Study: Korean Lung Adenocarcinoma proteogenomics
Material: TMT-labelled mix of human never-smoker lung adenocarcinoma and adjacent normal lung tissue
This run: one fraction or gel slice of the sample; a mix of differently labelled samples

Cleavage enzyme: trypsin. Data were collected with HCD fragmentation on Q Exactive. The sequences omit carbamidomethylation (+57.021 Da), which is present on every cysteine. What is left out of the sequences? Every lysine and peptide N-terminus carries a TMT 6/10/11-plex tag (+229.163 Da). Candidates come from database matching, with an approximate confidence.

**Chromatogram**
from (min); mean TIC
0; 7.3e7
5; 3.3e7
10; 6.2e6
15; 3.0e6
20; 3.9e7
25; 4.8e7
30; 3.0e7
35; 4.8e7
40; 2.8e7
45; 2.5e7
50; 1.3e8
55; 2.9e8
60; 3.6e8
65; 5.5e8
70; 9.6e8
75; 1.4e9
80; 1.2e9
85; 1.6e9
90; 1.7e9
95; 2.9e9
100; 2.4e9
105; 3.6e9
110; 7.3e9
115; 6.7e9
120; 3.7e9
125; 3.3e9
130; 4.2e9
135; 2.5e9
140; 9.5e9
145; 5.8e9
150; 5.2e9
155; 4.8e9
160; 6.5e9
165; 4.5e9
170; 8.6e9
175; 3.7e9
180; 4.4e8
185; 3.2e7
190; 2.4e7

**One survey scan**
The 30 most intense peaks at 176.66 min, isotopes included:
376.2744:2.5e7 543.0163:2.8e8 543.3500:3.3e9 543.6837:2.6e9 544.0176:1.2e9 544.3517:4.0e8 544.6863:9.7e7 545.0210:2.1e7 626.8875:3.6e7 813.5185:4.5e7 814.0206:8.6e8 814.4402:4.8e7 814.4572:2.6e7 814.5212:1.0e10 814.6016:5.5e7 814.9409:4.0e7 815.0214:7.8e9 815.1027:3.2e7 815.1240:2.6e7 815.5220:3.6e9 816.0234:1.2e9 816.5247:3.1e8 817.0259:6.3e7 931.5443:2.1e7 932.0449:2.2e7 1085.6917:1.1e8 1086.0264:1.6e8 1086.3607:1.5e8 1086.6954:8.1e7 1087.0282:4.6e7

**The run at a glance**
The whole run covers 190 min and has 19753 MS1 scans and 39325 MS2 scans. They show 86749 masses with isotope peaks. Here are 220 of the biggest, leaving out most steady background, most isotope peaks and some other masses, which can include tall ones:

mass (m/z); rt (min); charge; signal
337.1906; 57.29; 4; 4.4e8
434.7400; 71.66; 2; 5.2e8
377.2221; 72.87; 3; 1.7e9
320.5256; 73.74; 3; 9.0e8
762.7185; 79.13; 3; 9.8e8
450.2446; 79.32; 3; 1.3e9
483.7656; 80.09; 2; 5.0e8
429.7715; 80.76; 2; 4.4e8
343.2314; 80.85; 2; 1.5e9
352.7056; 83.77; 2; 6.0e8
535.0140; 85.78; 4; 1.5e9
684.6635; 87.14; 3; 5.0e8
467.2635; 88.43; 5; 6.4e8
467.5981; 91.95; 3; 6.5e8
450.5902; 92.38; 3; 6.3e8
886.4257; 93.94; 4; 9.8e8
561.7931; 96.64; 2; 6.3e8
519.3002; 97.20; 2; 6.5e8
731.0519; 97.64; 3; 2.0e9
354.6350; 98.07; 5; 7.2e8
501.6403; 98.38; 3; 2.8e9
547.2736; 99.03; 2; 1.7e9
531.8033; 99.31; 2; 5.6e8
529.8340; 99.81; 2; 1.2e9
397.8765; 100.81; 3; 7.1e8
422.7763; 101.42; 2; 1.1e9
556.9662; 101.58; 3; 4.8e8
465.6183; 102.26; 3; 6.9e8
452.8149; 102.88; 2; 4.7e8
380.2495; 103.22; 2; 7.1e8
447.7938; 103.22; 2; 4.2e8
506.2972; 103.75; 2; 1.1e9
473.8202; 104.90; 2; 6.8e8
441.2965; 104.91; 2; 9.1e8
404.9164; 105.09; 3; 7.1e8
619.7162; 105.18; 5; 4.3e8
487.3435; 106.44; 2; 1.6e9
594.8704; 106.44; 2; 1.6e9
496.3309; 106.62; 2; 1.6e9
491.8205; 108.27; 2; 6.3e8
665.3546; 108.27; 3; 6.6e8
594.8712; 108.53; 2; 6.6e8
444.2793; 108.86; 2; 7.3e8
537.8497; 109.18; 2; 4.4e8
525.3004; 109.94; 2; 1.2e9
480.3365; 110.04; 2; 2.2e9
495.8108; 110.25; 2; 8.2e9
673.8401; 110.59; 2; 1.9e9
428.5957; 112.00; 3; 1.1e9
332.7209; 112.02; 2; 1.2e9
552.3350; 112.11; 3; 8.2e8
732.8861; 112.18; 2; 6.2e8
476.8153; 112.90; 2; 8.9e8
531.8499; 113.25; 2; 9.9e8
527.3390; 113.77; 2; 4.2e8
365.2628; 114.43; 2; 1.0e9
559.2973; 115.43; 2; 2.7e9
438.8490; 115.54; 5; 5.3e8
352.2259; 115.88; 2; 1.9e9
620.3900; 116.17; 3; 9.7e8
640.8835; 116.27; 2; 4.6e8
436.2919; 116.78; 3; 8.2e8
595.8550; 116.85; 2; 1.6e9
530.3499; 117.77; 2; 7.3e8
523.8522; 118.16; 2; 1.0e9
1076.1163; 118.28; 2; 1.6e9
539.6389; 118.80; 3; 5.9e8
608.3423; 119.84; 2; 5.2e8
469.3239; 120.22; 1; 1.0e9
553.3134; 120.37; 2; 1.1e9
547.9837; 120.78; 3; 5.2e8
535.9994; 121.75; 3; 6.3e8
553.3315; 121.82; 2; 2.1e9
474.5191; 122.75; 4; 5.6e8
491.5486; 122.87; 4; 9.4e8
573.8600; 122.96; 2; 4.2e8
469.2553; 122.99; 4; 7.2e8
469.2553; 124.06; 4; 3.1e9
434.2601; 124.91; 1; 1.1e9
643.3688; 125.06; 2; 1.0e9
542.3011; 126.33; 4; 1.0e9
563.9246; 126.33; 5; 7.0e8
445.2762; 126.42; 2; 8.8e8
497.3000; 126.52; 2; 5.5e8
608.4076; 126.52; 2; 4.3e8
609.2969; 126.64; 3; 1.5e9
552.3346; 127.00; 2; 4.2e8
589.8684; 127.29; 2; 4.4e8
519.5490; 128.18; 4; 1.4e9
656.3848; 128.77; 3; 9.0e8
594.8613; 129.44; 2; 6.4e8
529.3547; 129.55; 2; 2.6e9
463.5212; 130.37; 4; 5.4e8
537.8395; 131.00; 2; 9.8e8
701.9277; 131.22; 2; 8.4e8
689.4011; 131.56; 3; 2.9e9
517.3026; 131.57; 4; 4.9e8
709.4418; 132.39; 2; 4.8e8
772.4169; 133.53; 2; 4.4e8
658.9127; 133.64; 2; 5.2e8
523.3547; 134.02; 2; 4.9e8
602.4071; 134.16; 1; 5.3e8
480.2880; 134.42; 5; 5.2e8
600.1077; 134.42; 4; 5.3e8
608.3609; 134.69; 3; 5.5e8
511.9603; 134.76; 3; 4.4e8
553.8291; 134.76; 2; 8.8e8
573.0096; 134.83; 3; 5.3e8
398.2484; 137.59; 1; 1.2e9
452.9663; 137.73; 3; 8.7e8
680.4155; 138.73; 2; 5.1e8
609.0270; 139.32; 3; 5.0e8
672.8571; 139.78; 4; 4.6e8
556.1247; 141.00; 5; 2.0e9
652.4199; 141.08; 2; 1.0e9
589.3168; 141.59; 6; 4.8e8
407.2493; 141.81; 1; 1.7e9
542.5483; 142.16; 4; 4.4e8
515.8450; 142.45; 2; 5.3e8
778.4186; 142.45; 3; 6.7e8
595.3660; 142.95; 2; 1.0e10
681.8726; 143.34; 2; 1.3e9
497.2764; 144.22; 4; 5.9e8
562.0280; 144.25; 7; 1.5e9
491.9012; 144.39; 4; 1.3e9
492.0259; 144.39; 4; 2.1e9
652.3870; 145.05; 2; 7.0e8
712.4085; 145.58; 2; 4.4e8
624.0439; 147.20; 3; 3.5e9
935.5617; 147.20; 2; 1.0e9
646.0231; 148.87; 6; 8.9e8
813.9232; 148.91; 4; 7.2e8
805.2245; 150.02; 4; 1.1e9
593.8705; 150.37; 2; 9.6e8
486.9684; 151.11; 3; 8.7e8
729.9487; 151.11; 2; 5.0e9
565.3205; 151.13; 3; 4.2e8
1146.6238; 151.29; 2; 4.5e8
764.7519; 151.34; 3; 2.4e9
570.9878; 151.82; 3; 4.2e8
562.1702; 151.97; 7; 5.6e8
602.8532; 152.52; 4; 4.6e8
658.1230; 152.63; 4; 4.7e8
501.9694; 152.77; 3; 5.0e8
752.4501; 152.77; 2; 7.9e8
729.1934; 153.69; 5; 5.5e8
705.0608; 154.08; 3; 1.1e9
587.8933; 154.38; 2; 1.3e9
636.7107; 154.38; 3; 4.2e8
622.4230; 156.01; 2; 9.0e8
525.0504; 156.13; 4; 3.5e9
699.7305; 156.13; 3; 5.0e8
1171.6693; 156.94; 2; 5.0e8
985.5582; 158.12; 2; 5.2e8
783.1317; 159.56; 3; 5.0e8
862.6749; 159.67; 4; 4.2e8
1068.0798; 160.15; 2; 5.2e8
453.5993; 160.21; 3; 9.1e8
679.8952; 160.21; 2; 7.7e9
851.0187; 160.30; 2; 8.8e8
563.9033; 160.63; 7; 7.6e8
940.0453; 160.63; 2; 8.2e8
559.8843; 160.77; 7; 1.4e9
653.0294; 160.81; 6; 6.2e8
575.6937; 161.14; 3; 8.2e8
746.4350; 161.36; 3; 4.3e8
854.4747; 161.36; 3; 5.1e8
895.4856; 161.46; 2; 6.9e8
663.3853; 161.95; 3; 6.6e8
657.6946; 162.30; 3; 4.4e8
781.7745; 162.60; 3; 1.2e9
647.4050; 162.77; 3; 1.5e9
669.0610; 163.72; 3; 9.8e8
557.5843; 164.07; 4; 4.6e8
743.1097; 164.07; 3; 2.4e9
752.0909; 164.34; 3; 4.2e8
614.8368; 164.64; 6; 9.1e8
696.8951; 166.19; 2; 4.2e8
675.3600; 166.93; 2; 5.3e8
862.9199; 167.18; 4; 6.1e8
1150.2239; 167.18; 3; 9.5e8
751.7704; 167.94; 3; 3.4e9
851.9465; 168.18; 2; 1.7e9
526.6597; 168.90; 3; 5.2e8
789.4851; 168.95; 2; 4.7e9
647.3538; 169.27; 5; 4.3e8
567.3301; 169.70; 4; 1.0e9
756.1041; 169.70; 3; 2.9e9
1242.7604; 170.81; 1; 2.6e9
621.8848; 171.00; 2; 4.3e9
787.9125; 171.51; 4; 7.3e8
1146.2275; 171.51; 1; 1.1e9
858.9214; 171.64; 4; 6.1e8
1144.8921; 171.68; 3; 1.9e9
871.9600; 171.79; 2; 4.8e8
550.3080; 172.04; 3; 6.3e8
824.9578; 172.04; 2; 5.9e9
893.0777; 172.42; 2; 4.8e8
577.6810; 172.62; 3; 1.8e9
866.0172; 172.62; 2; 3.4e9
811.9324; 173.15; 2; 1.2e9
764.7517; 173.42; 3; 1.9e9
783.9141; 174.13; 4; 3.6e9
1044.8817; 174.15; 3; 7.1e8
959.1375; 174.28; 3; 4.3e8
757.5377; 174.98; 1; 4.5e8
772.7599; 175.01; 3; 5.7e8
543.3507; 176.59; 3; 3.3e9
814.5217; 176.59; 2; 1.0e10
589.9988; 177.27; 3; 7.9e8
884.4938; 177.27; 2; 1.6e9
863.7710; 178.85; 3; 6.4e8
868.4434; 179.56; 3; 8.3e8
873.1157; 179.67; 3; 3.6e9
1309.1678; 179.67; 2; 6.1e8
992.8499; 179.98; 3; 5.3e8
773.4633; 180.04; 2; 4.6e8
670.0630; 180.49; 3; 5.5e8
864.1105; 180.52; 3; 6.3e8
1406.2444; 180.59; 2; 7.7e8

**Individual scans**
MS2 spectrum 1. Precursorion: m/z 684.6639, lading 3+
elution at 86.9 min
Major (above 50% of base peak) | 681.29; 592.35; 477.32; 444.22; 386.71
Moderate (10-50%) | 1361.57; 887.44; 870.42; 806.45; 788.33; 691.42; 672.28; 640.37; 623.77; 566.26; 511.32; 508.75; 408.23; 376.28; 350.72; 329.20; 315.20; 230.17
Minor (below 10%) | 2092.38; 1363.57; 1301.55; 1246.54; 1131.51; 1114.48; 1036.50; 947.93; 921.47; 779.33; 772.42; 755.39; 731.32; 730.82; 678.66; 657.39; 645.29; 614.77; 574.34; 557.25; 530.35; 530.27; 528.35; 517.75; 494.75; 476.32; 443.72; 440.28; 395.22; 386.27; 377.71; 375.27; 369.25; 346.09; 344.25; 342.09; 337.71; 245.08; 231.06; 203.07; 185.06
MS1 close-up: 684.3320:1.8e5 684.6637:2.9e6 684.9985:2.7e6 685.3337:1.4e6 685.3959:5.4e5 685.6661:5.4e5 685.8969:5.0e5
Ion assignments:
- int(DD-CO), 203.07
- intact tag, 230.17
- int(DD), 231.06
- int(ED), 245.08
- b4 2+, 329.20
- int(DDD), 346.09
- y1, 376.28
- b5-H2O 2+, 377.71
- b1, 386.27
- b5 2+, 386.71
- b2-NH3, 440.28
- b6 2+, 444.22
- y2, 477.32
- b7 2+, 508.75
- b3-NH3, 511.32
- b3, 528.35
- b8-H2O 2+, 557.25
- b8 2+, 566.26
- y3-H2O, 574.34
- y3, 592.35
- b9-H2O 2+, 614.77
- b9 2+, 623.77
- b4-NH3, 640.37
- b4, 657.39
- b10-H2O 2+, 672.28
- parent-H2O 3+, 678.66
- b10 2+, 681.29
- y4, 691.42
- b11 2+, 730.82
- b11 2+ iso1, 731.32
- b5-NH3, 755.39
- b5, 772.42
- b12-H2O 2+, 779.33
- b12 2+, 788.33
- y5, 806.45
- b6-NH3, 870.42
- b6, 887.44
- y6, 921.47
- y7, 1036.50
- b8-NH3, 1114.48
- b8, 1131.51
- b9, 1246.54
- b10, 1361.57
Best hit: RAAEDDEDDDVDTK
Assignment confidence: 99%
Protein: Prothymosin alpha (PTMA, P06454)

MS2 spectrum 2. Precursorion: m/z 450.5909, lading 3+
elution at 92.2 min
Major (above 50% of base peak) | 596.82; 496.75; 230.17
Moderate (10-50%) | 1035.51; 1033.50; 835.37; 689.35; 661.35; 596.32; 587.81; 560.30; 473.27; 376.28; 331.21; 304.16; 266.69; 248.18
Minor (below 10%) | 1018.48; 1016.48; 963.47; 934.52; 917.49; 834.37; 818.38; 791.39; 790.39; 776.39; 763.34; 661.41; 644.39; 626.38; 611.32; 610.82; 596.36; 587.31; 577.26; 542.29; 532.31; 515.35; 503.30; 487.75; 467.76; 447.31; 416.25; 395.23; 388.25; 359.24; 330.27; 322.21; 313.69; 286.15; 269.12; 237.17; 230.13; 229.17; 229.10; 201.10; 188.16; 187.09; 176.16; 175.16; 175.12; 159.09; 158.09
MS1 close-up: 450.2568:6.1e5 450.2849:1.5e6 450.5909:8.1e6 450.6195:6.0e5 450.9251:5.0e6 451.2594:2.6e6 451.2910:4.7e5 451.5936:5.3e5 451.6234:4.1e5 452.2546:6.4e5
Ion assignments:
- immonium W, 159.09
- intact tag, 230.17
- y2 2+, 266.69
- y3-H2O 2+, 322.21
- y3 2+, 331.21
- y1, 376.28
- a1, 388.25
- b1, 416.25
- y6 2+, 467.76
- b2, 473.27
- b6 2+, 487.75
- y2-NH3, 515.35
- a3, 532.31
- b3-H2O, 542.29
- b3, 560.30
- y3-NH3, 644.39
- a4, 661.35
- b4, 689.35
- a5, 790.39
- b5, 818.38
- y6-NH3, 917.49
- y6, 934.52
Best hit: WGSEERK
Assignment confidence: 99%
Protein: Galectin-4 (LGALS4, P56470)

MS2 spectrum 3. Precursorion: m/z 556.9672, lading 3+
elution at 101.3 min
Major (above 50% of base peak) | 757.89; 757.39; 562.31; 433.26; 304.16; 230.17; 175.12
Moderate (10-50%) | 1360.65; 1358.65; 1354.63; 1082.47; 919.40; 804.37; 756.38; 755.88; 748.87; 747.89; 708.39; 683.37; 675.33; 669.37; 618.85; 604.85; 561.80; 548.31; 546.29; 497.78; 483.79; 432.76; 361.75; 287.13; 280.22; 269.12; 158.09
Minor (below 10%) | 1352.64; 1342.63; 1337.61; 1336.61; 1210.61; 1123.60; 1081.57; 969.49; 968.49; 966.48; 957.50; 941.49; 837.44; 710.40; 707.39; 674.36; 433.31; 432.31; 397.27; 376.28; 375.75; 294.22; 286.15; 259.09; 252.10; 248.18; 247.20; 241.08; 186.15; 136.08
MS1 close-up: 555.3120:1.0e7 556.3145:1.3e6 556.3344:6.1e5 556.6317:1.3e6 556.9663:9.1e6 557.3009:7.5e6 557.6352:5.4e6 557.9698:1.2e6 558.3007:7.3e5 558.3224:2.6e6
Ion assignments:
- immonium Y, 136.08
- y1-NH3, 158.09
- y1, 175.12
- intact tag, 230.17
- int(EE-H2O), 241.08
- int(EE), 259.09
- y2-H2O, 286.15
- y2-NH3, 287.13
- b1 2+, 294.22
- y2, 304.16
- b2 2+, 375.75
- b3 2+, 433.26
- b4 2+, 497.78
- y4, 546.29
- b5 2+, 562.31
- b6 2+, 618.85
- b7-H2O 2+, 674.36
- y5, 675.33
- b7 2+, 683.37
- b8 2+, 747.89
- y6, 804.37
- y7, 919.40
- y8, 1082.47
- b5, 1123.60
Best hit: KYDEELEER
Assignment confidence: 99%
Protein: Transgelin (TAGLN, Q01995)

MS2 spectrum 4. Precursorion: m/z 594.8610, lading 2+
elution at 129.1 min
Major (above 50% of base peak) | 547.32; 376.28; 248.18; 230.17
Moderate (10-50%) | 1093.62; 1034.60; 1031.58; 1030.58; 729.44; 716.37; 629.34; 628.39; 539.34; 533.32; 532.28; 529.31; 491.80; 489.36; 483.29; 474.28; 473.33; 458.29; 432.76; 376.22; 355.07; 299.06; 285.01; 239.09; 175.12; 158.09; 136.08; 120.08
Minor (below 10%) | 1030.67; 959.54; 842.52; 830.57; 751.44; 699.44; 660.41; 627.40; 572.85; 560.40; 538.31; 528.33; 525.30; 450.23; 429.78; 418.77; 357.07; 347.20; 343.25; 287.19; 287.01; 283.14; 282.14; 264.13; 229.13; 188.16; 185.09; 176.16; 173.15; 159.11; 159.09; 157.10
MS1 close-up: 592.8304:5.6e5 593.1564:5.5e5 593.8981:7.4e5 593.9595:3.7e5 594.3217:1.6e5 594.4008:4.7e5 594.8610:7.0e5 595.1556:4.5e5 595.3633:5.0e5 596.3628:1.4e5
Ion assignments:
- y1-NH3, 158.09
- y1, 175.12
- y2-NH3, 229.13
- intact tag, 230.17
- b1, 287.19
- y3, 347.20
- b3, 529.31
- b4, 628.39
- y6, 660.41
- b5, 729.44
- b6, 842.52
Best hit: GLEVTITAR
Assignment confidence: 90%
Protein: Complement C3 (C3, P01024)

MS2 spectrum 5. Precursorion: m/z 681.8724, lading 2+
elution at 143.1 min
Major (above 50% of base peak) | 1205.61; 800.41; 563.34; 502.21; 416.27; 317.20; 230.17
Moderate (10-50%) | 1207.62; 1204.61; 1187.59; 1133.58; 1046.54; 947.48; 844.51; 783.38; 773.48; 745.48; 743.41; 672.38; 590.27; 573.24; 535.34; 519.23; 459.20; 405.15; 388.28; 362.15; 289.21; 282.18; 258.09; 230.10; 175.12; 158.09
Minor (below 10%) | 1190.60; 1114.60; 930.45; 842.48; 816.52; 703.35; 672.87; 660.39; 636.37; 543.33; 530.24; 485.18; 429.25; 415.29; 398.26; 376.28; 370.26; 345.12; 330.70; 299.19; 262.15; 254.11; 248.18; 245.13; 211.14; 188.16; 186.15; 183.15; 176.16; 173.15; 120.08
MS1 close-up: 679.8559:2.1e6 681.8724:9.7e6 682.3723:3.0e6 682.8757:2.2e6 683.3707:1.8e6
Ion assignments:
- immonium F, 120.08
- y1-NH3, 158.09
- y1, 175.12
- int(PL-CO), 183.15
- int(PL), 211.14
- int(PC-CO), 230.10
- intact tag, 230.17
- y2-NH3, 245.13
- int(PC), 258.09
- y2, 262.15
- int(PLA), 282.18
- a1, 289.21
- b1, 317.20
- int(PCS), 345.12
- a2, 388.28
- b2-H2O, 398.26
- y3-NH3, 405.15
- b2, 416.27
- int(FPLA), 429.25
- y4-NH3, 502.21
- y4, 519.23
- a3, 535.34
- b3, 563.34
- y5-NH3, 573.24
- y5, 590.27
- b4, 660.39
- parent-H2O 2+, 672.87
- y6, 703.35
- a5, 745.48
- b5, 773.48
- y7-NH3, 783.38
- y7, 800.41
- a6, 816.52
- b6, 844.51
- y8-NH3, 930.45
- y8, 947.48
- y9, 1046.54
Best hit: SVFPLAPCSR
Assignment confidence: 99%
Protein: Immunoglobulin heavy constant gamma 2 (IGHG2, P01859) (or a close relative)

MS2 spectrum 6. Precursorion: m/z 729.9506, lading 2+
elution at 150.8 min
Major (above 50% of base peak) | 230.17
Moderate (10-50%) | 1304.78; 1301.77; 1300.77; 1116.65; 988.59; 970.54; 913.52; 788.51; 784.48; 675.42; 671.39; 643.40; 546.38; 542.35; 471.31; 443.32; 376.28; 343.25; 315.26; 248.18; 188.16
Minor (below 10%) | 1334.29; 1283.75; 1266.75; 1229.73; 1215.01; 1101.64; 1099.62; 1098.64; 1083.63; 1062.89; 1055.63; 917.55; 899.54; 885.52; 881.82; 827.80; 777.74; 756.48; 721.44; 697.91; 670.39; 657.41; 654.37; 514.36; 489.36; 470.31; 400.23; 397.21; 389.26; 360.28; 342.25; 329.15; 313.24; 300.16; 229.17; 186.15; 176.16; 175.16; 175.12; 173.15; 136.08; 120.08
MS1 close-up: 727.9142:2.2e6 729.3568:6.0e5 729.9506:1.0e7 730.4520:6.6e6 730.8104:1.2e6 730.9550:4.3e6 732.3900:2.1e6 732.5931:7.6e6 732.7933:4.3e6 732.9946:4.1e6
Ion assignments:
- intact tag, 230.17
- int(IEG), 300.16
- a1, 315.26
- int(QAE), 329.15
- b1, 343.25
- y1, 376.28
- a2, 443.32
- b2, 471.31
- y2, 489.36
- a3, 514.36
- b3, 542.35
- y3, 546.38
- a4, 643.40
- b4-NH3, 654.37
- y4-H2O, 657.41
- b4, 671.39
- y4, 675.42
- parent-NH3 2+, 721.44
- a5, 756.48
- b5, 784.48
- y5, 788.51
- a6, 885.52
- y6-H2O, 899.54
- b6, 913.52
- y6, 917.55
- b7, 970.54
- y7, 988.59
- a8, 1055.63
- b8, 1083.63
- y8-H2O, 1098.64
- y8-NH3, 1099.62
- y8, 1116.65
Best hit: LQAEIEGLK
Assignment confidence: 99%
Protein: Keratin, type II cytoskeletal 8 (KRT8, P05787) (or a close relative)

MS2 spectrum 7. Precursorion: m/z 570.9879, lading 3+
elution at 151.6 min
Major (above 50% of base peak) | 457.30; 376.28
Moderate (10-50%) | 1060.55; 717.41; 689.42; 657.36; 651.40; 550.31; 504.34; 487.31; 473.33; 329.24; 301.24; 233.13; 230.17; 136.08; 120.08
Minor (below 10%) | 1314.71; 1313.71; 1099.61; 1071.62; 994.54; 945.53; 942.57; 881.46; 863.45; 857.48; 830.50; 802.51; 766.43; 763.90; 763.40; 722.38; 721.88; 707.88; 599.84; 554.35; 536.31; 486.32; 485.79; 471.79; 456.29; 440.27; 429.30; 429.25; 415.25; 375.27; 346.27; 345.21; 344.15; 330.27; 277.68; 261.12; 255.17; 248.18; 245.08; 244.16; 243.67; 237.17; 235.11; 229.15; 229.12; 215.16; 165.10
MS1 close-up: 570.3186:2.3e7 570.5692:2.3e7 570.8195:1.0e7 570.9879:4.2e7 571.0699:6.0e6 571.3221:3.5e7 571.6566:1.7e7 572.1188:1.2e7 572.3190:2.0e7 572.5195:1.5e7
Ion assignments:
- immonium F, 120.08
- immonium Y, 136.08
- int(LD), 229.12
- intact tag, 230.17
- int(PY-CO), 233.13
- y2-NH3 2+, 244.16
- int(PY), 261.12
- a1, 301.24
- b1, 329.24
- int(LDD), 344.15
- y1, 376.28
- a2, 429.30
- b2-NH3, 440.27
- b2, 457.30
- y2-H2O, 486.32
- y2-NH3, 487.31
- y2, 504.34
- b3, 554.35
- y3, 651.40
- a4, 689.42
- b4, 717.41
- y4, 766.43
- a5, 802.51
- b5, 830.50
- y5-H2O, 863.45
- y5, 881.46
- b6, 945.53
- y6, 994.54
- b7, 1060.55
Best hit: VQPYLDDFQK
Assignment confidence: 99%
Protein: Apolipoprotein A-I (APOA1, P02647)

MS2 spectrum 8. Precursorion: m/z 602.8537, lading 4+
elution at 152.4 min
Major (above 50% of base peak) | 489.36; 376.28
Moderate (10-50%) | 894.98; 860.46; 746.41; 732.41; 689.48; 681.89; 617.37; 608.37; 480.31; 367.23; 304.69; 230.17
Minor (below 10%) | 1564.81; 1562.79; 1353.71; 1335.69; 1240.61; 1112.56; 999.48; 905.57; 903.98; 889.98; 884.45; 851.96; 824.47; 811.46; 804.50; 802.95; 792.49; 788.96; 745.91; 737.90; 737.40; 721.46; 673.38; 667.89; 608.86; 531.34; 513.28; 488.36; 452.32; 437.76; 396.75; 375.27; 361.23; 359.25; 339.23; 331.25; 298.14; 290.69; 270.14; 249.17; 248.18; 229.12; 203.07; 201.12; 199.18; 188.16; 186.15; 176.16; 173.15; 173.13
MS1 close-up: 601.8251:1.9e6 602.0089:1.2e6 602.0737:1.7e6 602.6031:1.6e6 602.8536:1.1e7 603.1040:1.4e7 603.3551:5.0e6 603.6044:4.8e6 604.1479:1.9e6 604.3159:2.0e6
Ion assignments:
- int(SL-CO), 173.13
- int(SL), 201.12
- int(DS), 203.07
- int(LD), 229.12
- intact tag, 230.17
- b3 2+, 304.69
- a1, 339.23
- y1-NH3, 359.25
- b4 2+, 361.23
- b1, 367.23
- y1, 376.28
- b5 2+, 396.75
- a2, 452.32
- b2, 480.31
- y2, 489.36
- b7 2+, 531.34
- b3, 608.37
- b9-NH3 2+, 608.86
- b9 2+, 617.37
- b10-NH3 2+, 673.38
- b10 2+, 681.89
- y4, 689.48
- b4, 721.46
- b11-H2O 2+, 737.40
- b11-NH3 2+, 737.90
- b11 2+, 746.41
- b5, 792.49
- b12 2+, 802.95
- y5, 804.50
- b13-NH3 2+, 851.96
- b13 2+, 860.46
- b14-H2O 2+, 894.98
- b14 2+, 903.98
- b6, 905.57
Best hit: HLQLAIRGDEELDSLIK
Assignment confidence: 99%
Protein: Histone H2A.Z (H2AZ1, P0C0S5) (or a close relative)

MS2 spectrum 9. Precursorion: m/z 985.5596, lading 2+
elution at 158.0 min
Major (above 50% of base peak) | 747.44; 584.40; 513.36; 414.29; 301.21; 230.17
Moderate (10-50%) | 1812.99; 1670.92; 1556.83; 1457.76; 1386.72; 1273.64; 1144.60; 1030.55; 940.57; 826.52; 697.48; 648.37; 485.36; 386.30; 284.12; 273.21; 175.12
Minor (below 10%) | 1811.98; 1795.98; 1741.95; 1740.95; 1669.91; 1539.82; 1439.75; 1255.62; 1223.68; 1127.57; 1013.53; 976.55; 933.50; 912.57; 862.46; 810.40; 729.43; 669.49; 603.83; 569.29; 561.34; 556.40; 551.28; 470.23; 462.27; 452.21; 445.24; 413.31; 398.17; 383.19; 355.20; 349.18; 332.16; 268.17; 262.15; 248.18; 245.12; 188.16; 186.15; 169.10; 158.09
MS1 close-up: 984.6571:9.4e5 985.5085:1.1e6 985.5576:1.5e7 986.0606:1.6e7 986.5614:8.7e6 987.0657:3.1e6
Ion assignments:
- y1-NH3, 158.09
- int(PA), 169.10
- y1, 175.12
- intact tag, 230.17
- y2-NH3, 245.12
- y2, 262.15
- a1, 273.21
- int(PAD), 284.12
- b1, 301.21
- y3-NH3, 332.16
- y3, 349.18
- int(PADV), 383.19
- a2, 386.30
- int(NPAD), 398.17
- b2, 414.29
- y4-NH3, 445.24
- y4, 462.27
- int(PADVS), 470.23
- a3, 485.36
- b3, 513.36
- a4, 556.40
- y5, 561.34
- int(PADVSV), 569.29
- b4, 584.40
- y6, 648.37
- a5, 669.49
- b5, 697.48
- y7-H2O, 729.43
- y7, 747.44
- b6, 826.52
- y8, 862.46
- a7, 912.57
- y9, 933.50
- b7, 940.57
- parent-H2O 2+, 976.55
- y10-NH3, 1013.53
- y10, 1030.55
- y11-NH3, 1127.57
- y11, 1144.60
- b10, 1223.68
- y12-H2O, 1255.62
- y12, 1273.64
- y13, 1386.72
- y14-H2O, 1439.75
- y14, 1457.76
- y15, 1556.83
- y16, 1669.91
- y16 iso1, 1670.92
Best hit: AIVAIENPADVSVISSR
Assignment confidence: 99%
Protein: Small ribosomal subunit protein uS2 (RPSA, P08865) (or a close relative)

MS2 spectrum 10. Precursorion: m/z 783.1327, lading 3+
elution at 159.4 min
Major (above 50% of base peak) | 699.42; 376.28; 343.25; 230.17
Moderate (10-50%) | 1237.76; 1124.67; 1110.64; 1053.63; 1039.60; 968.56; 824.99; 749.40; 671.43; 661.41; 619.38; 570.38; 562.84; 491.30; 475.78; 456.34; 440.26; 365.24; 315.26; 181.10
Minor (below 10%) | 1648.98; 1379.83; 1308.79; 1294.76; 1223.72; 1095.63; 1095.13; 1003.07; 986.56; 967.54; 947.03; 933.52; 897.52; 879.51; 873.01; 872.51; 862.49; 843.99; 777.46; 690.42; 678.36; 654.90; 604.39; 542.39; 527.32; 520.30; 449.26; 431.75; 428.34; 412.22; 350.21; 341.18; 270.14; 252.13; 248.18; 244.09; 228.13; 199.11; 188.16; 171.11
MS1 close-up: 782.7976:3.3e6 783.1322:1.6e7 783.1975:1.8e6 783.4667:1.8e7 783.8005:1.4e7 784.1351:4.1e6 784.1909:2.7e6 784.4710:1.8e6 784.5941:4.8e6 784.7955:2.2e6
Ion assignments:
- int(VA), 171.11
- intact tag, 230.17
- a1, 315.26
- b1, 343.25
- y1, 376.28
- y2, 491.30
- y5 2+, 562.84
- y6 2+, 619.38
- a5, 671.43
- b5, 699.42
- y4-H2O, 749.40
- parent-NH3 3+, 777.46
- y10 2+, 824.99
- b14 2+, 986.56
- y14 2+, 1003.07
- b9, 1110.64
- y5, 1124.67
- y6, 1237.76
- y10, 1648.98
Best hit: LAGEVARSPLKEFDK
Assignment confidence: 90%
Protein: Membrane protein MLC1 (MLC1, Q15049)

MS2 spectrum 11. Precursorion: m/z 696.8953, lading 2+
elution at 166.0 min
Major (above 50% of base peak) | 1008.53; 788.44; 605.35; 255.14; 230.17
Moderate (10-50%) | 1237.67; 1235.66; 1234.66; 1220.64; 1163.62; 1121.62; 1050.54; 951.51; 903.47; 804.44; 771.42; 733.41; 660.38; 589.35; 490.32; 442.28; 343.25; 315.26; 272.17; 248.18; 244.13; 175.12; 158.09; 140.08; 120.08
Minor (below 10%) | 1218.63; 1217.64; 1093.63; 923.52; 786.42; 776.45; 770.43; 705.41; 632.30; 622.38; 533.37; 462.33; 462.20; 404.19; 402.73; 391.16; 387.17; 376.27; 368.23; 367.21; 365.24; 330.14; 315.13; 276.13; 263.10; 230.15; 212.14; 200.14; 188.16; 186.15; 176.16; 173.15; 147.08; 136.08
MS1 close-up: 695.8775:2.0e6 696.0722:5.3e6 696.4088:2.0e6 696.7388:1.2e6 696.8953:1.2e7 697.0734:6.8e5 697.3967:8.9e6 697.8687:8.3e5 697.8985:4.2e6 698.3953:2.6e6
Ion assignments:
- immonium F, 120.08
- y1-NH3, 158.09
- y1, 175.12
- intact tag, 230.17
- y2-NH3, 255.14
- int(FD), 263.10
- y2, 272.17
- int(AFG), 276.13
- int(DQA), 315.13
- a1, 315.26
- b1, 343.25
- y3-NH3, 368.23
- int(FDQ), 391.16
- int(QAFG), 404.19
- y4, 442.28
- int(FDQA), 462.20
- a2, 462.33
- b2, 490.32
- y5, 589.35
- b3, 605.35
- y6, 660.38
- a4, 705.41
- b4, 733.41
- y7-NH3, 771.42
- a5, 776.45
- y7, 788.44
- b5, 804.44
- y8, 903.47
- a6, 923.52
- b6, 951.51
- b7, 1008.53
- y9, 1050.54
- a8, 1093.63
- b8, 1121.62
Best hit: LFDQAFGLPR
Assignment confidence: 99%
Protein: Heat shock protein beta-1 (HSPB1, P04792)

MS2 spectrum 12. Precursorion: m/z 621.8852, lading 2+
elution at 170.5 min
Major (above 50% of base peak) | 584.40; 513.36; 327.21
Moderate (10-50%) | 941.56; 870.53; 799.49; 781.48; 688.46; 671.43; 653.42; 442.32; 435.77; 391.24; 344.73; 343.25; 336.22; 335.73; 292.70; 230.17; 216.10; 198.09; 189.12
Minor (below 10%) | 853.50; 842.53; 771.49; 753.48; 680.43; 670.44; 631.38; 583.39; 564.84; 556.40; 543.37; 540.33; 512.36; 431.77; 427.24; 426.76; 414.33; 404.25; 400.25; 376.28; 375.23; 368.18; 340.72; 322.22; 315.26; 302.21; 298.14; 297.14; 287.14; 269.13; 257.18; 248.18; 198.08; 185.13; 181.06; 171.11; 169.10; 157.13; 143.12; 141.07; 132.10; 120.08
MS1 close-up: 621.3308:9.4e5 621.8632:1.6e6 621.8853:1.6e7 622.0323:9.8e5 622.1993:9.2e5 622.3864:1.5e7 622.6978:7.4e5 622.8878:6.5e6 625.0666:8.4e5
Ion assignments:
- y1, 132.10
- int(AL-CO), 157.13
- y2-H2O, 171.11
- int(AL), 185.13
- y2, 189.12
- int(SQ-H2O), 198.09
- int(SQ), 216.10
- intact tag, 230.17
- int(ASQ-H2O), 269.13
- int(ASQ), 287.14
- y3, 302.21
- a1, 315.26
- b1, 343.25
- a2, 414.33
- b2, 442.32
- b3, 513.36
- a4, 556.40
- b4, 584.40
- b5-H2O, 653.42
- b5, 671.43
- a6, 771.49
- b6-H2O, 781.48
- b6, 799.49
- a7, 842.53
- b7-NH3, 853.50
- b7, 870.53
- b8, 941.56
Best hit: LVAASQAALGL
Assignment confidence: 99%
Protein: Albumin (ALB, P02768)

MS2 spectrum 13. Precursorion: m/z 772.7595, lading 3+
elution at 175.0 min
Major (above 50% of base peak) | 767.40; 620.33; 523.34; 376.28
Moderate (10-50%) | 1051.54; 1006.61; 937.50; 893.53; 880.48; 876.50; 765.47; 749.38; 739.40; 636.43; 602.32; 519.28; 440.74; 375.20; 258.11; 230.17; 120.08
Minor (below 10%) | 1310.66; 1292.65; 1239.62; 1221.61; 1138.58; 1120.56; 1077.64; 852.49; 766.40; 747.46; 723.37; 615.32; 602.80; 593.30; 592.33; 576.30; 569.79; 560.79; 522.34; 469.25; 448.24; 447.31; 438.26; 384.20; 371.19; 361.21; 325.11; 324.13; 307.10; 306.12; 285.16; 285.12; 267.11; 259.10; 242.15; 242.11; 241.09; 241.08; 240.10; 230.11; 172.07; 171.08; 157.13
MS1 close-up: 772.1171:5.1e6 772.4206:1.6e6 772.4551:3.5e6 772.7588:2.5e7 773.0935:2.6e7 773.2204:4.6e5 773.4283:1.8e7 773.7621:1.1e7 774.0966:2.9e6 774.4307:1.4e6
Ion assignments:
- immonium F, 120.08
- int(GN), 172.07
- int(QE-CO), 230.11
- intact tag, 230.17
- int(QE-H2O), 240.10
- int(GNS-H2O), 241.09
- int(IQ), 242.15
- int(QE), 258.11
- int(GNS), 259.10
- int(IGN), 285.16
- b1, 361.21
- int(IQE), 371.19
- y1, 376.28
- y5-H2O 2+, 438.26
- b2, 448.24
- b3, 519.28
- y2, 523.34
- a4, 592.33
- b4-H2O, 602.32
- b4, 620.33
- y3, 636.43
- a5, 739.40
- y4-H2O, 747.46
- b5-H2O, 749.38
- y4, 765.47
- b5, 767.40
- a6, 852.49
- y5-NH3, 876.50
- b6, 880.48
- y5, 893.53
- b7, 937.50
- y6, 1006.61
- b8, 1051.54
- y7, 1077.64
- b9-H2O, 1120.56
- b9, 1138.58
- b10-H2O, 1221.61
- b10, 1239.62
- b11-H2O, 1292.65
- b11, 1310.66
Best hit: MSATFIGNSTAIQELFK
Assignment confidence: 95%
Protein: Tubulin beta-4B chain (TUBB4B, P68371) (or a close relative)

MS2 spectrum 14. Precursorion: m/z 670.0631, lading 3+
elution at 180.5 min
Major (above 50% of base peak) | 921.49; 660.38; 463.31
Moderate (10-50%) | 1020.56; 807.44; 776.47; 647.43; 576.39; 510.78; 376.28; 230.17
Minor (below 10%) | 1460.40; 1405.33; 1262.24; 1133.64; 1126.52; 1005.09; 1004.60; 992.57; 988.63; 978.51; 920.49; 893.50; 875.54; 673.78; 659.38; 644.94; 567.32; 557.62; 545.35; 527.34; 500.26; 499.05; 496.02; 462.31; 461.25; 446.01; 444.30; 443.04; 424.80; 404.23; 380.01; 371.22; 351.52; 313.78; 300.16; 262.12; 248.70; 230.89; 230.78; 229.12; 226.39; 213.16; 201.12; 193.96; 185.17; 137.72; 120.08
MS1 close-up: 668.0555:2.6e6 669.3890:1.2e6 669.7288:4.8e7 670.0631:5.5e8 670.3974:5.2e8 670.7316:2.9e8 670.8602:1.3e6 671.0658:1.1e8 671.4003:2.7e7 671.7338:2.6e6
Ion assignments:
- immonium F, 120.08
- int(VI-CO), 185.17
- int(LS), 201.12
- int(VI), 213.16
- int(VE), 229.12
- intact tag, 230.17
- int(FN), 262.12
- int(VEA), 300.16
- y1, 376.28
- b2, 444.30
- y2, 463.31
- b3-H2O, 527.34
- b3, 545.35
- y3, 576.39
- y4, 647.43
- b4, 660.38
- y5, 776.47
- b5, 807.44
- y6, 875.54
- b6, 921.49
- y7, 988.63
- a7, 992.57
- b7, 1020.56
- b8, 1133.64
Best hit: LTTDFNVIVEALSK
Assignment confidence: 99%
Protein: Lupus La protein (SSB, P05455)

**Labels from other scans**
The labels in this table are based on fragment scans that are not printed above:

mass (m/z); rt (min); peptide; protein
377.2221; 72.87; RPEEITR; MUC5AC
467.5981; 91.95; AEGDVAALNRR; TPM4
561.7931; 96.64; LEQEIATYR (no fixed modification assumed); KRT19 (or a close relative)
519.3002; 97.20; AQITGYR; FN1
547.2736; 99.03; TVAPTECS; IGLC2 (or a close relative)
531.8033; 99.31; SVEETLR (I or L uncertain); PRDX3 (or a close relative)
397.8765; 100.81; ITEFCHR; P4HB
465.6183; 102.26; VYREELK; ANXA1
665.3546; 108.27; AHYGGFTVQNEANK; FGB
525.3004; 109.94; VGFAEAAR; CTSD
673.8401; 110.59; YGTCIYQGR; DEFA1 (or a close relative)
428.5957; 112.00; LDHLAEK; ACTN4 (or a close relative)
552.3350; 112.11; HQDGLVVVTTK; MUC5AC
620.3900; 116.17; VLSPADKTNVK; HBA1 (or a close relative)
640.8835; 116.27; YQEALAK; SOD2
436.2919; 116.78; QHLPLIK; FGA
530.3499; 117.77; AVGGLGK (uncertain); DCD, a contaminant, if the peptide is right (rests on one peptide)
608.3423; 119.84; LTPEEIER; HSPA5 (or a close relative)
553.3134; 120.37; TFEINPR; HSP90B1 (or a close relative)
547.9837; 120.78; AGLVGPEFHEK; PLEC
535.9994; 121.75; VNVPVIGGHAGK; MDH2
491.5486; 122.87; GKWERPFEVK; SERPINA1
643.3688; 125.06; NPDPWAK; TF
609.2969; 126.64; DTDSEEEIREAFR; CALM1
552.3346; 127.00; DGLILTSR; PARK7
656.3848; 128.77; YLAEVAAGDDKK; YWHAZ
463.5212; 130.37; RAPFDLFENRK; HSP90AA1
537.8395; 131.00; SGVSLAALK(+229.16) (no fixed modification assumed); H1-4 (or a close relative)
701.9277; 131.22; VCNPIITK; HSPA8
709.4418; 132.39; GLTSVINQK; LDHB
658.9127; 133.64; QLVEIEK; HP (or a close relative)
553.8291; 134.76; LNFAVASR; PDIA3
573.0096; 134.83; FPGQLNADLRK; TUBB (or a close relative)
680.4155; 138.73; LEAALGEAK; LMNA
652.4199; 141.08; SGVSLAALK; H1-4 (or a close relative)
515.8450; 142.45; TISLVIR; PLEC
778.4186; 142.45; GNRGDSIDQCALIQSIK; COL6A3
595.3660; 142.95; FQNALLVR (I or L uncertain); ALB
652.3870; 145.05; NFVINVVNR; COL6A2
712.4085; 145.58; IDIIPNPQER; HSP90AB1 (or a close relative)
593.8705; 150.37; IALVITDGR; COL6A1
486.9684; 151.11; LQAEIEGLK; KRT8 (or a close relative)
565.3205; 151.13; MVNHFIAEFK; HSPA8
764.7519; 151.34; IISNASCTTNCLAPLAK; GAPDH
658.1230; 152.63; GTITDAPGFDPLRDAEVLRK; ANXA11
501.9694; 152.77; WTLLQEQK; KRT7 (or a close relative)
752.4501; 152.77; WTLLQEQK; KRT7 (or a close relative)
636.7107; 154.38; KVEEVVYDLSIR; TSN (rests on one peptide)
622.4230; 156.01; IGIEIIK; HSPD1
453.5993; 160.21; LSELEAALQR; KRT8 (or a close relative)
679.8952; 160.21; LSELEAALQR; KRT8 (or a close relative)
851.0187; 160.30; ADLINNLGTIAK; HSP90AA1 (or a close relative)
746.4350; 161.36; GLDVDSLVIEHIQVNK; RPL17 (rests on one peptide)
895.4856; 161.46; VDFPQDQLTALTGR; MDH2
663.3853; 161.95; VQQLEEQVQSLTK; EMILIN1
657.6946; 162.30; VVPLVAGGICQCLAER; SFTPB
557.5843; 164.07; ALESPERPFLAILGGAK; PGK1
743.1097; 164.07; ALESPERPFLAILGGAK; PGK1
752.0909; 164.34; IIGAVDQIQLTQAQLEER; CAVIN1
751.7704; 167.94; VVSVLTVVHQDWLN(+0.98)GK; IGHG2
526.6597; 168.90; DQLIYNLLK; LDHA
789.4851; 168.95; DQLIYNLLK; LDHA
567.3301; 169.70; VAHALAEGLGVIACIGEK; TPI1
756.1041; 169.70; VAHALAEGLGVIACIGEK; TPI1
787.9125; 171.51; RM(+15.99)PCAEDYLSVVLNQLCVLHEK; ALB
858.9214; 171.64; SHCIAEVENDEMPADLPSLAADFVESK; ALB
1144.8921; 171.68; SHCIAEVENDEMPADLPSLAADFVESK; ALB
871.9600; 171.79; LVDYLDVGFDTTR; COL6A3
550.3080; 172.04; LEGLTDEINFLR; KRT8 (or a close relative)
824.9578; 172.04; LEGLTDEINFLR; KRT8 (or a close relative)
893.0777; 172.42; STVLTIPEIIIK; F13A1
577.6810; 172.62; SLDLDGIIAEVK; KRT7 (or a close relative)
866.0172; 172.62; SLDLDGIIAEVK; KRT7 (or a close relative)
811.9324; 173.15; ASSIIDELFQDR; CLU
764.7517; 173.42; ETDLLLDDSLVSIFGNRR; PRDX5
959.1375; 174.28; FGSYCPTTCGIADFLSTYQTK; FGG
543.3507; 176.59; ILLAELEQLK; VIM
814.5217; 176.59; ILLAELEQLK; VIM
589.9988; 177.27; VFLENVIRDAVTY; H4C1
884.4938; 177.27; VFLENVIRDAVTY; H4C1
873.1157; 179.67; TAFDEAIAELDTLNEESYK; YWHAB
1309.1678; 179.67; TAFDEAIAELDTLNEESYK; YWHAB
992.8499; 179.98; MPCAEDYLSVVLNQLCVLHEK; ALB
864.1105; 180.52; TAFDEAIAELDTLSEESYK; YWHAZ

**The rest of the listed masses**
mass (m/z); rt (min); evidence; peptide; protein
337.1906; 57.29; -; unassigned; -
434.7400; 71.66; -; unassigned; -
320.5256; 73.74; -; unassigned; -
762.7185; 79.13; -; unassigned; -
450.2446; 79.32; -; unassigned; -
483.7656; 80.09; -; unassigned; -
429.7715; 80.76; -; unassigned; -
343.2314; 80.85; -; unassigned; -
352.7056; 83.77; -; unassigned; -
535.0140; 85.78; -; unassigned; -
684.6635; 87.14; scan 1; RAAEDDEDDDVDTK; PTMA
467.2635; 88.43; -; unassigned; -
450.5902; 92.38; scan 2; WGSEERK; LGALS4
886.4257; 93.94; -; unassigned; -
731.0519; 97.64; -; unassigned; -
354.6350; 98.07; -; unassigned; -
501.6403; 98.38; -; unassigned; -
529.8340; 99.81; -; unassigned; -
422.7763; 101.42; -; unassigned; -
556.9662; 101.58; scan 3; KYDEELEER; TAGLN
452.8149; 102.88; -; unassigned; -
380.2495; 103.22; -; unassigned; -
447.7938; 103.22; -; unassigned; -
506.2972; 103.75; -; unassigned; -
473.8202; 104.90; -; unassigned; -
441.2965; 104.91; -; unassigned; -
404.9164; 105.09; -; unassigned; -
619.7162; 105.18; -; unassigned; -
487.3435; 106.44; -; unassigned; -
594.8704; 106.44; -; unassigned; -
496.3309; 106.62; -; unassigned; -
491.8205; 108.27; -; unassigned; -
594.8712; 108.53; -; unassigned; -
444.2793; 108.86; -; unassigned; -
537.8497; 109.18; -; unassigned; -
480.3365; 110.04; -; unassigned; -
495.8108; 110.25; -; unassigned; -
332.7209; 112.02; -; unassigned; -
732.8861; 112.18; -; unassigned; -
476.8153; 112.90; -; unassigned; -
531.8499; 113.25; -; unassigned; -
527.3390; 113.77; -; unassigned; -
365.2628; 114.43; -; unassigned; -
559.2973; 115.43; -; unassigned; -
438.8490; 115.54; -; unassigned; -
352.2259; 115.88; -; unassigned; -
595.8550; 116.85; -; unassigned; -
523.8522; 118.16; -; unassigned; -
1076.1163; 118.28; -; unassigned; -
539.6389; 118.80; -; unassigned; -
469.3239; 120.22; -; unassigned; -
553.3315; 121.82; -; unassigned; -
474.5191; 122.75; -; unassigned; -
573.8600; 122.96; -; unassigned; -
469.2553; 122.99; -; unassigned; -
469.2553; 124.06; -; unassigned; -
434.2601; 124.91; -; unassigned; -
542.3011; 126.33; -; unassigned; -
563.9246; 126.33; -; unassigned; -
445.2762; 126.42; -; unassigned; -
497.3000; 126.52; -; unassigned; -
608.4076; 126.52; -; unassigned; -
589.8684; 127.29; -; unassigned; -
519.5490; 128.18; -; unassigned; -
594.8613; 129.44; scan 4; GLEVTITAR; C3
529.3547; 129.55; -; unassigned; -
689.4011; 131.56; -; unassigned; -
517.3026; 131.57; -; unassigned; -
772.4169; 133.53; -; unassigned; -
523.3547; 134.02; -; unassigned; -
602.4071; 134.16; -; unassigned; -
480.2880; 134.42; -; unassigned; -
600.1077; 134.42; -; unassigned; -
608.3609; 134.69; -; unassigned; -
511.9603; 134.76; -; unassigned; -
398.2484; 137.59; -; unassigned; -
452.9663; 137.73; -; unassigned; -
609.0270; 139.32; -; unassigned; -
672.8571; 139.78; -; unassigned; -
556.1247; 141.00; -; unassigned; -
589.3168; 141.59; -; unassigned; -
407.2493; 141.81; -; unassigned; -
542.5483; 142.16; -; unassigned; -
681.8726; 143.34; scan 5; SVFPLAPCSR; IGHG2 (or a close relative)
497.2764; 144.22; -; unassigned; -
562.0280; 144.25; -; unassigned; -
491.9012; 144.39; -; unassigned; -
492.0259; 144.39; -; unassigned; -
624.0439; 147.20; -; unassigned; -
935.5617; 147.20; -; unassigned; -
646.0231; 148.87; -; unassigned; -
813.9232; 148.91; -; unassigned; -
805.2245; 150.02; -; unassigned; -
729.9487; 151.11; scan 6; LQAEIEGLK; KRT8 (or a close relative)
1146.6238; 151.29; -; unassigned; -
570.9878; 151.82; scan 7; VQPYLDDFQK; APOA1
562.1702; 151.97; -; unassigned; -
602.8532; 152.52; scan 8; HLQLAIRGDEELDSLIK; H2AZ1 (or a close relative)
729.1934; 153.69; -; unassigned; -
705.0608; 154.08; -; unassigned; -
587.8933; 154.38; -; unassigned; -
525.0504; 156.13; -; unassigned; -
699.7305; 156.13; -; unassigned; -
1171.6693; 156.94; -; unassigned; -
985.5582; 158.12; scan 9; AIVAIENPADVSVISSR; RPSA (or a close relative)
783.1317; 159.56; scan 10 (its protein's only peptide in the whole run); LAGEVARSPLKEFDK; MLC1 (rests on one peptide)
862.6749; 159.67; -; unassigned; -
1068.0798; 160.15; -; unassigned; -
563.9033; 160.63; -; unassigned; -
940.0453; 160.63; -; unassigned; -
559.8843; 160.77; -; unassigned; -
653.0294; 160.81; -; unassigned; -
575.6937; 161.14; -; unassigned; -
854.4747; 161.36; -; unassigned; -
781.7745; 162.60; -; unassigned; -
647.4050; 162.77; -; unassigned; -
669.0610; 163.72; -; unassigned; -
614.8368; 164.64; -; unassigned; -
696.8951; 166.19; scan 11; LFDQAFGLPR; HSPB1
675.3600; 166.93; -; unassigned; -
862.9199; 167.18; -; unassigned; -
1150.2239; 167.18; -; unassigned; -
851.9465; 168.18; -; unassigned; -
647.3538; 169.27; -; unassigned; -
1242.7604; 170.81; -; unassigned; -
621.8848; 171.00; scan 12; LVAASQAALGL; ALB
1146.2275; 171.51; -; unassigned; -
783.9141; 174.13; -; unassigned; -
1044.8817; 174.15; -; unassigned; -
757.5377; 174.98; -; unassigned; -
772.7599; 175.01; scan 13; MSATFIGNSTAIQELFK; TUBB4B (or a close relative)
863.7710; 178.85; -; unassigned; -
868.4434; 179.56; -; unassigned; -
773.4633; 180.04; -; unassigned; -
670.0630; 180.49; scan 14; LTTDFNVIVEALSK; SSB
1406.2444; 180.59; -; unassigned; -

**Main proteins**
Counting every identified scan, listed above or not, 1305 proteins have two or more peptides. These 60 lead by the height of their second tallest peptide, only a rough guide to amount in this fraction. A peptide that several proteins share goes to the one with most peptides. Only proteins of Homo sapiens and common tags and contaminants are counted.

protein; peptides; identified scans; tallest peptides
Keratin, type II cytoskeletal 8 (KRT8, P05787); 27; 59; 7.7e9 5.9e9 5.0e9
Albumin (ALB, P02768); 57; 126; 1.0e10 4.3e9 7.3e8
Vimentin (VIM, P08670); 17; 29; 1.0e10 1.5e9 3.4e8
Immunoglobulin heavy constant gamma 2 (IGHG2, P01859); 6; 13; 3.4e9 1.3e9 2.2e7
14-3-3 protein zeta/delta (YWHAZ, P63104); 9; 22; 8.1e9 9.0e8 6.3e8
Mucin-5AC (MUC5AC, P98088); 29; 45; 1.7e9 8.2e8 3.6e8
Keratin, type II cytoskeletal 7 (KRT7, P08729); 11; 19; 3.4e9 7.9e8 6.2e7
Malate dehydrogenase, mitochondrial (MDH2, P40926); 4; 6; 6.9e8 6.3e8 1.5e7
Heat shock protein HSP 90-alpha (HSP90AA1, P07900); 14; 30; 8.8e8 5.4e8 4.5e8
Plectin (PLEC, Q15149); 51; 65; 5.3e8 5.2e8 1.6e8
Endoplasmic reticulum chaperone BiP (HSPA5, P11021); 12; 21; 8.2e8 5.2e8 6.5e7
Collagen alpha-3(VI) chain (COL6A3, P12111); 29; 45; 6.7e8 4.8e8 4.1e8
Histone H2A.Z (H2AZ1, P0C0S5) (or a close relative); 3; 11; 8.2e8 4.6e8 6.2e7
Heat shock cognate 71 kDa protein (HSPA8, P11142); 10; 22; 8.4e8 4.2e8 5.4e7
Filamin-A (FLNA, P21333); 28; 41; 3.8e8 3.7e8 3.5e8
Neuroblast differentiation-associated protein AHNAK (AHNAK, Q09666); 30; 37; 3.8e8 3.7e8 2.7e8
Small ribosomal subunit protein uS2 (RPSA, P08865); 3; 5; 5.2e8 3.7e8 9.6e6
Prelamin-A/C (LMNA, P02545); 14; 19; 5.1e8 3.6e8 2.5e8
All-trans-retinol dehydrogenase [NAD(+)] ADH1B (ADH1B, P00325) (or a close relative); 5; 9; 1.1e9 3.6e8 1.8e8
Keratin, type I cytoskeletal 19 (KRT19, P08727); 19; 32; 6.3e8 3.4e8 2.4e8
Alpha-1-antitrypsin (SERPINA1, P01009); 11; 15; 9.4e8 3.4e8 3.7e7
Glutathione S-transferase P (GSTP1, P09211); 10; 18; 3.4e8 3.2e8 2.9e8
Alpha-enolase (ENO1, P06733); 14; 16; 1.0e9 3.2e8 9.7e6
Fibrinogen gamma chain (FGG, P02679); 9; 11; 4.3e8 3.2e8 5.1e7
Heat shock protein HSP 90-beta (HSP90AB1, P08238); 6; 12; 4.4e8 3.1e8 6.6e7
Tropomyosin alpha-4 chain (TPM4, P67936); 10; 14; 6.5e8 2.8e8 9.3e7
Cytosolic non-specific dipeptidase (CNDP2, Q96KP4); 6; 7; 2.8e8 2.8e8 4.6e7
ADP/ATP translocase 2 (SLC25A5, P05141); 2; 5; 4.1e8 2.8e8
Actin, cytoplasmic 2 (ACTG1, P63261) (or a close relative); 28; 42; 4.0e8 2.7e8 2.4e8
Fibronectin (FN1, P02751); 35; 43; 6.5e8 2.6e8 2.4e8
Apolipoprotein A-I (APOA1, P02647); 9; 14; 4.2e8 2.4e8 6.1e7
Ras GTPase-activating-like protein IQGAP1 (IQGAP1, P46940); 13; 17; 2.4e8 2.3e8 1.5e8
Thioredoxin-dependent peroxide reductase, mitochondrial (PRDX3, P30048); 4; 7; 5.6e8 2.2e8 1.8e7
Filamin-B (FLNB, O75369); 13; 19; 2.5e8 2.0e8 1.8e8
Large ribosomal subunit protein eL8 (RPL7A, P62424); 3; 4; 3.1e8 2.0e8 2.4e6
Vinculin (VCL, P18206); 10; 17; 3.2e8 1.9e8 7.2e7
Plastin-2 (LCP1, P13796); 6; 13; 3.1e8 1.9e8 8.8e7
Cathepsin D (CTSD, P07339); 4; 6; 1.2e9 1.9e8 4.9e6
Leucine-rich PPR motif-containing protein, mitochondrial (LRPPRC, P42704); 13; 14; 2.5e8 1.8e8 3.1e7
Caveolae-associated protein 1 (CAVIN1, Q6NZI2); 6; 6; 4.2e8 1.8e8 5.7e6
Hemoglobin subunit beta (HBB, P68871); 12; 24; 3.7e8 1.7e8 6.6e7
Clusterin (CLU, P10909); 5; 9; 1.2e9 1.7e8 9.6e7
Coatomer subunit alpha (COPA, P53621); 6; 7; 2.6e8 1.7e8 1.4e8
X-ray repair cross-complementing protein 5 (XRCC5, P13010); 4; 6; 2.1e8 1.7e8 1.9e7
Alpha-2-macroglobulin (A2M, P01023); 8; 17; 3.8e8 1.6e8 1.2e8
Histone H1.4 (H1-4, P10412); 6; 13; 1.0e9 1.6e8 1.7e7
Collagen alpha-2(I) chain (COL1A2, P08123); 20; 27; 1.7e8 1.5e8 1.4e8
Collagen alpha-1(VI) chain (COL6A1, P12109); 9; 13; 9.6e8 1.4e8 3.9e7
Nucleolin (NCL, P19338); 7; 11; 5.0e8 1.4e8 6.9e7
Heterogeneous nuclear ribonucleoprotein D0 (HNRNPD, Q14103); 4; 5; 1.6e8 1.4e8 1.0e7
Major vault protein (MVP, Q14764); 4; 5; 2.4e8 1.4e8 5.0e6
Peptidyl-prolyl cis-trans isomerase B (PPIB, P23284); 5; 13; 3.2e8 1.3e8 8.1e7
Fibrinogen alpha chain (FGA, P02671); 15; 27; 8.2e8 1.2e8 9.0e7
Myosin-11 (MYH11, P35749); 11; 14; 1.3e8 1.2e8 3.9e7
T-complex protein 1 subunit delta (CCT4, P50991); 5; 8; 1.9e8 1.2e8 3.3e7
Superoxide dismutase [Mn], mitochondrial (SOD2, P04179); 3; 6; 4.6e8 1.2e8 6.4e6
Olfactomedin-4 (OLFM4, Q6UX06); 2; 5; 1.3e8 1.2e8
Glyceraldehyde-3-phosphate dehydrogenase (GAPDH, P04406); 15; 26; 2.4e9 1.1e8 2.9e7
Complement C3 (C3, P01024); 15; 21; 6.4e8 1.1e8 4.2e7
Hemoglobin subunit alpha (HBA1, P69905); 10; 15; 9.7e8 1.1e8 8.6e7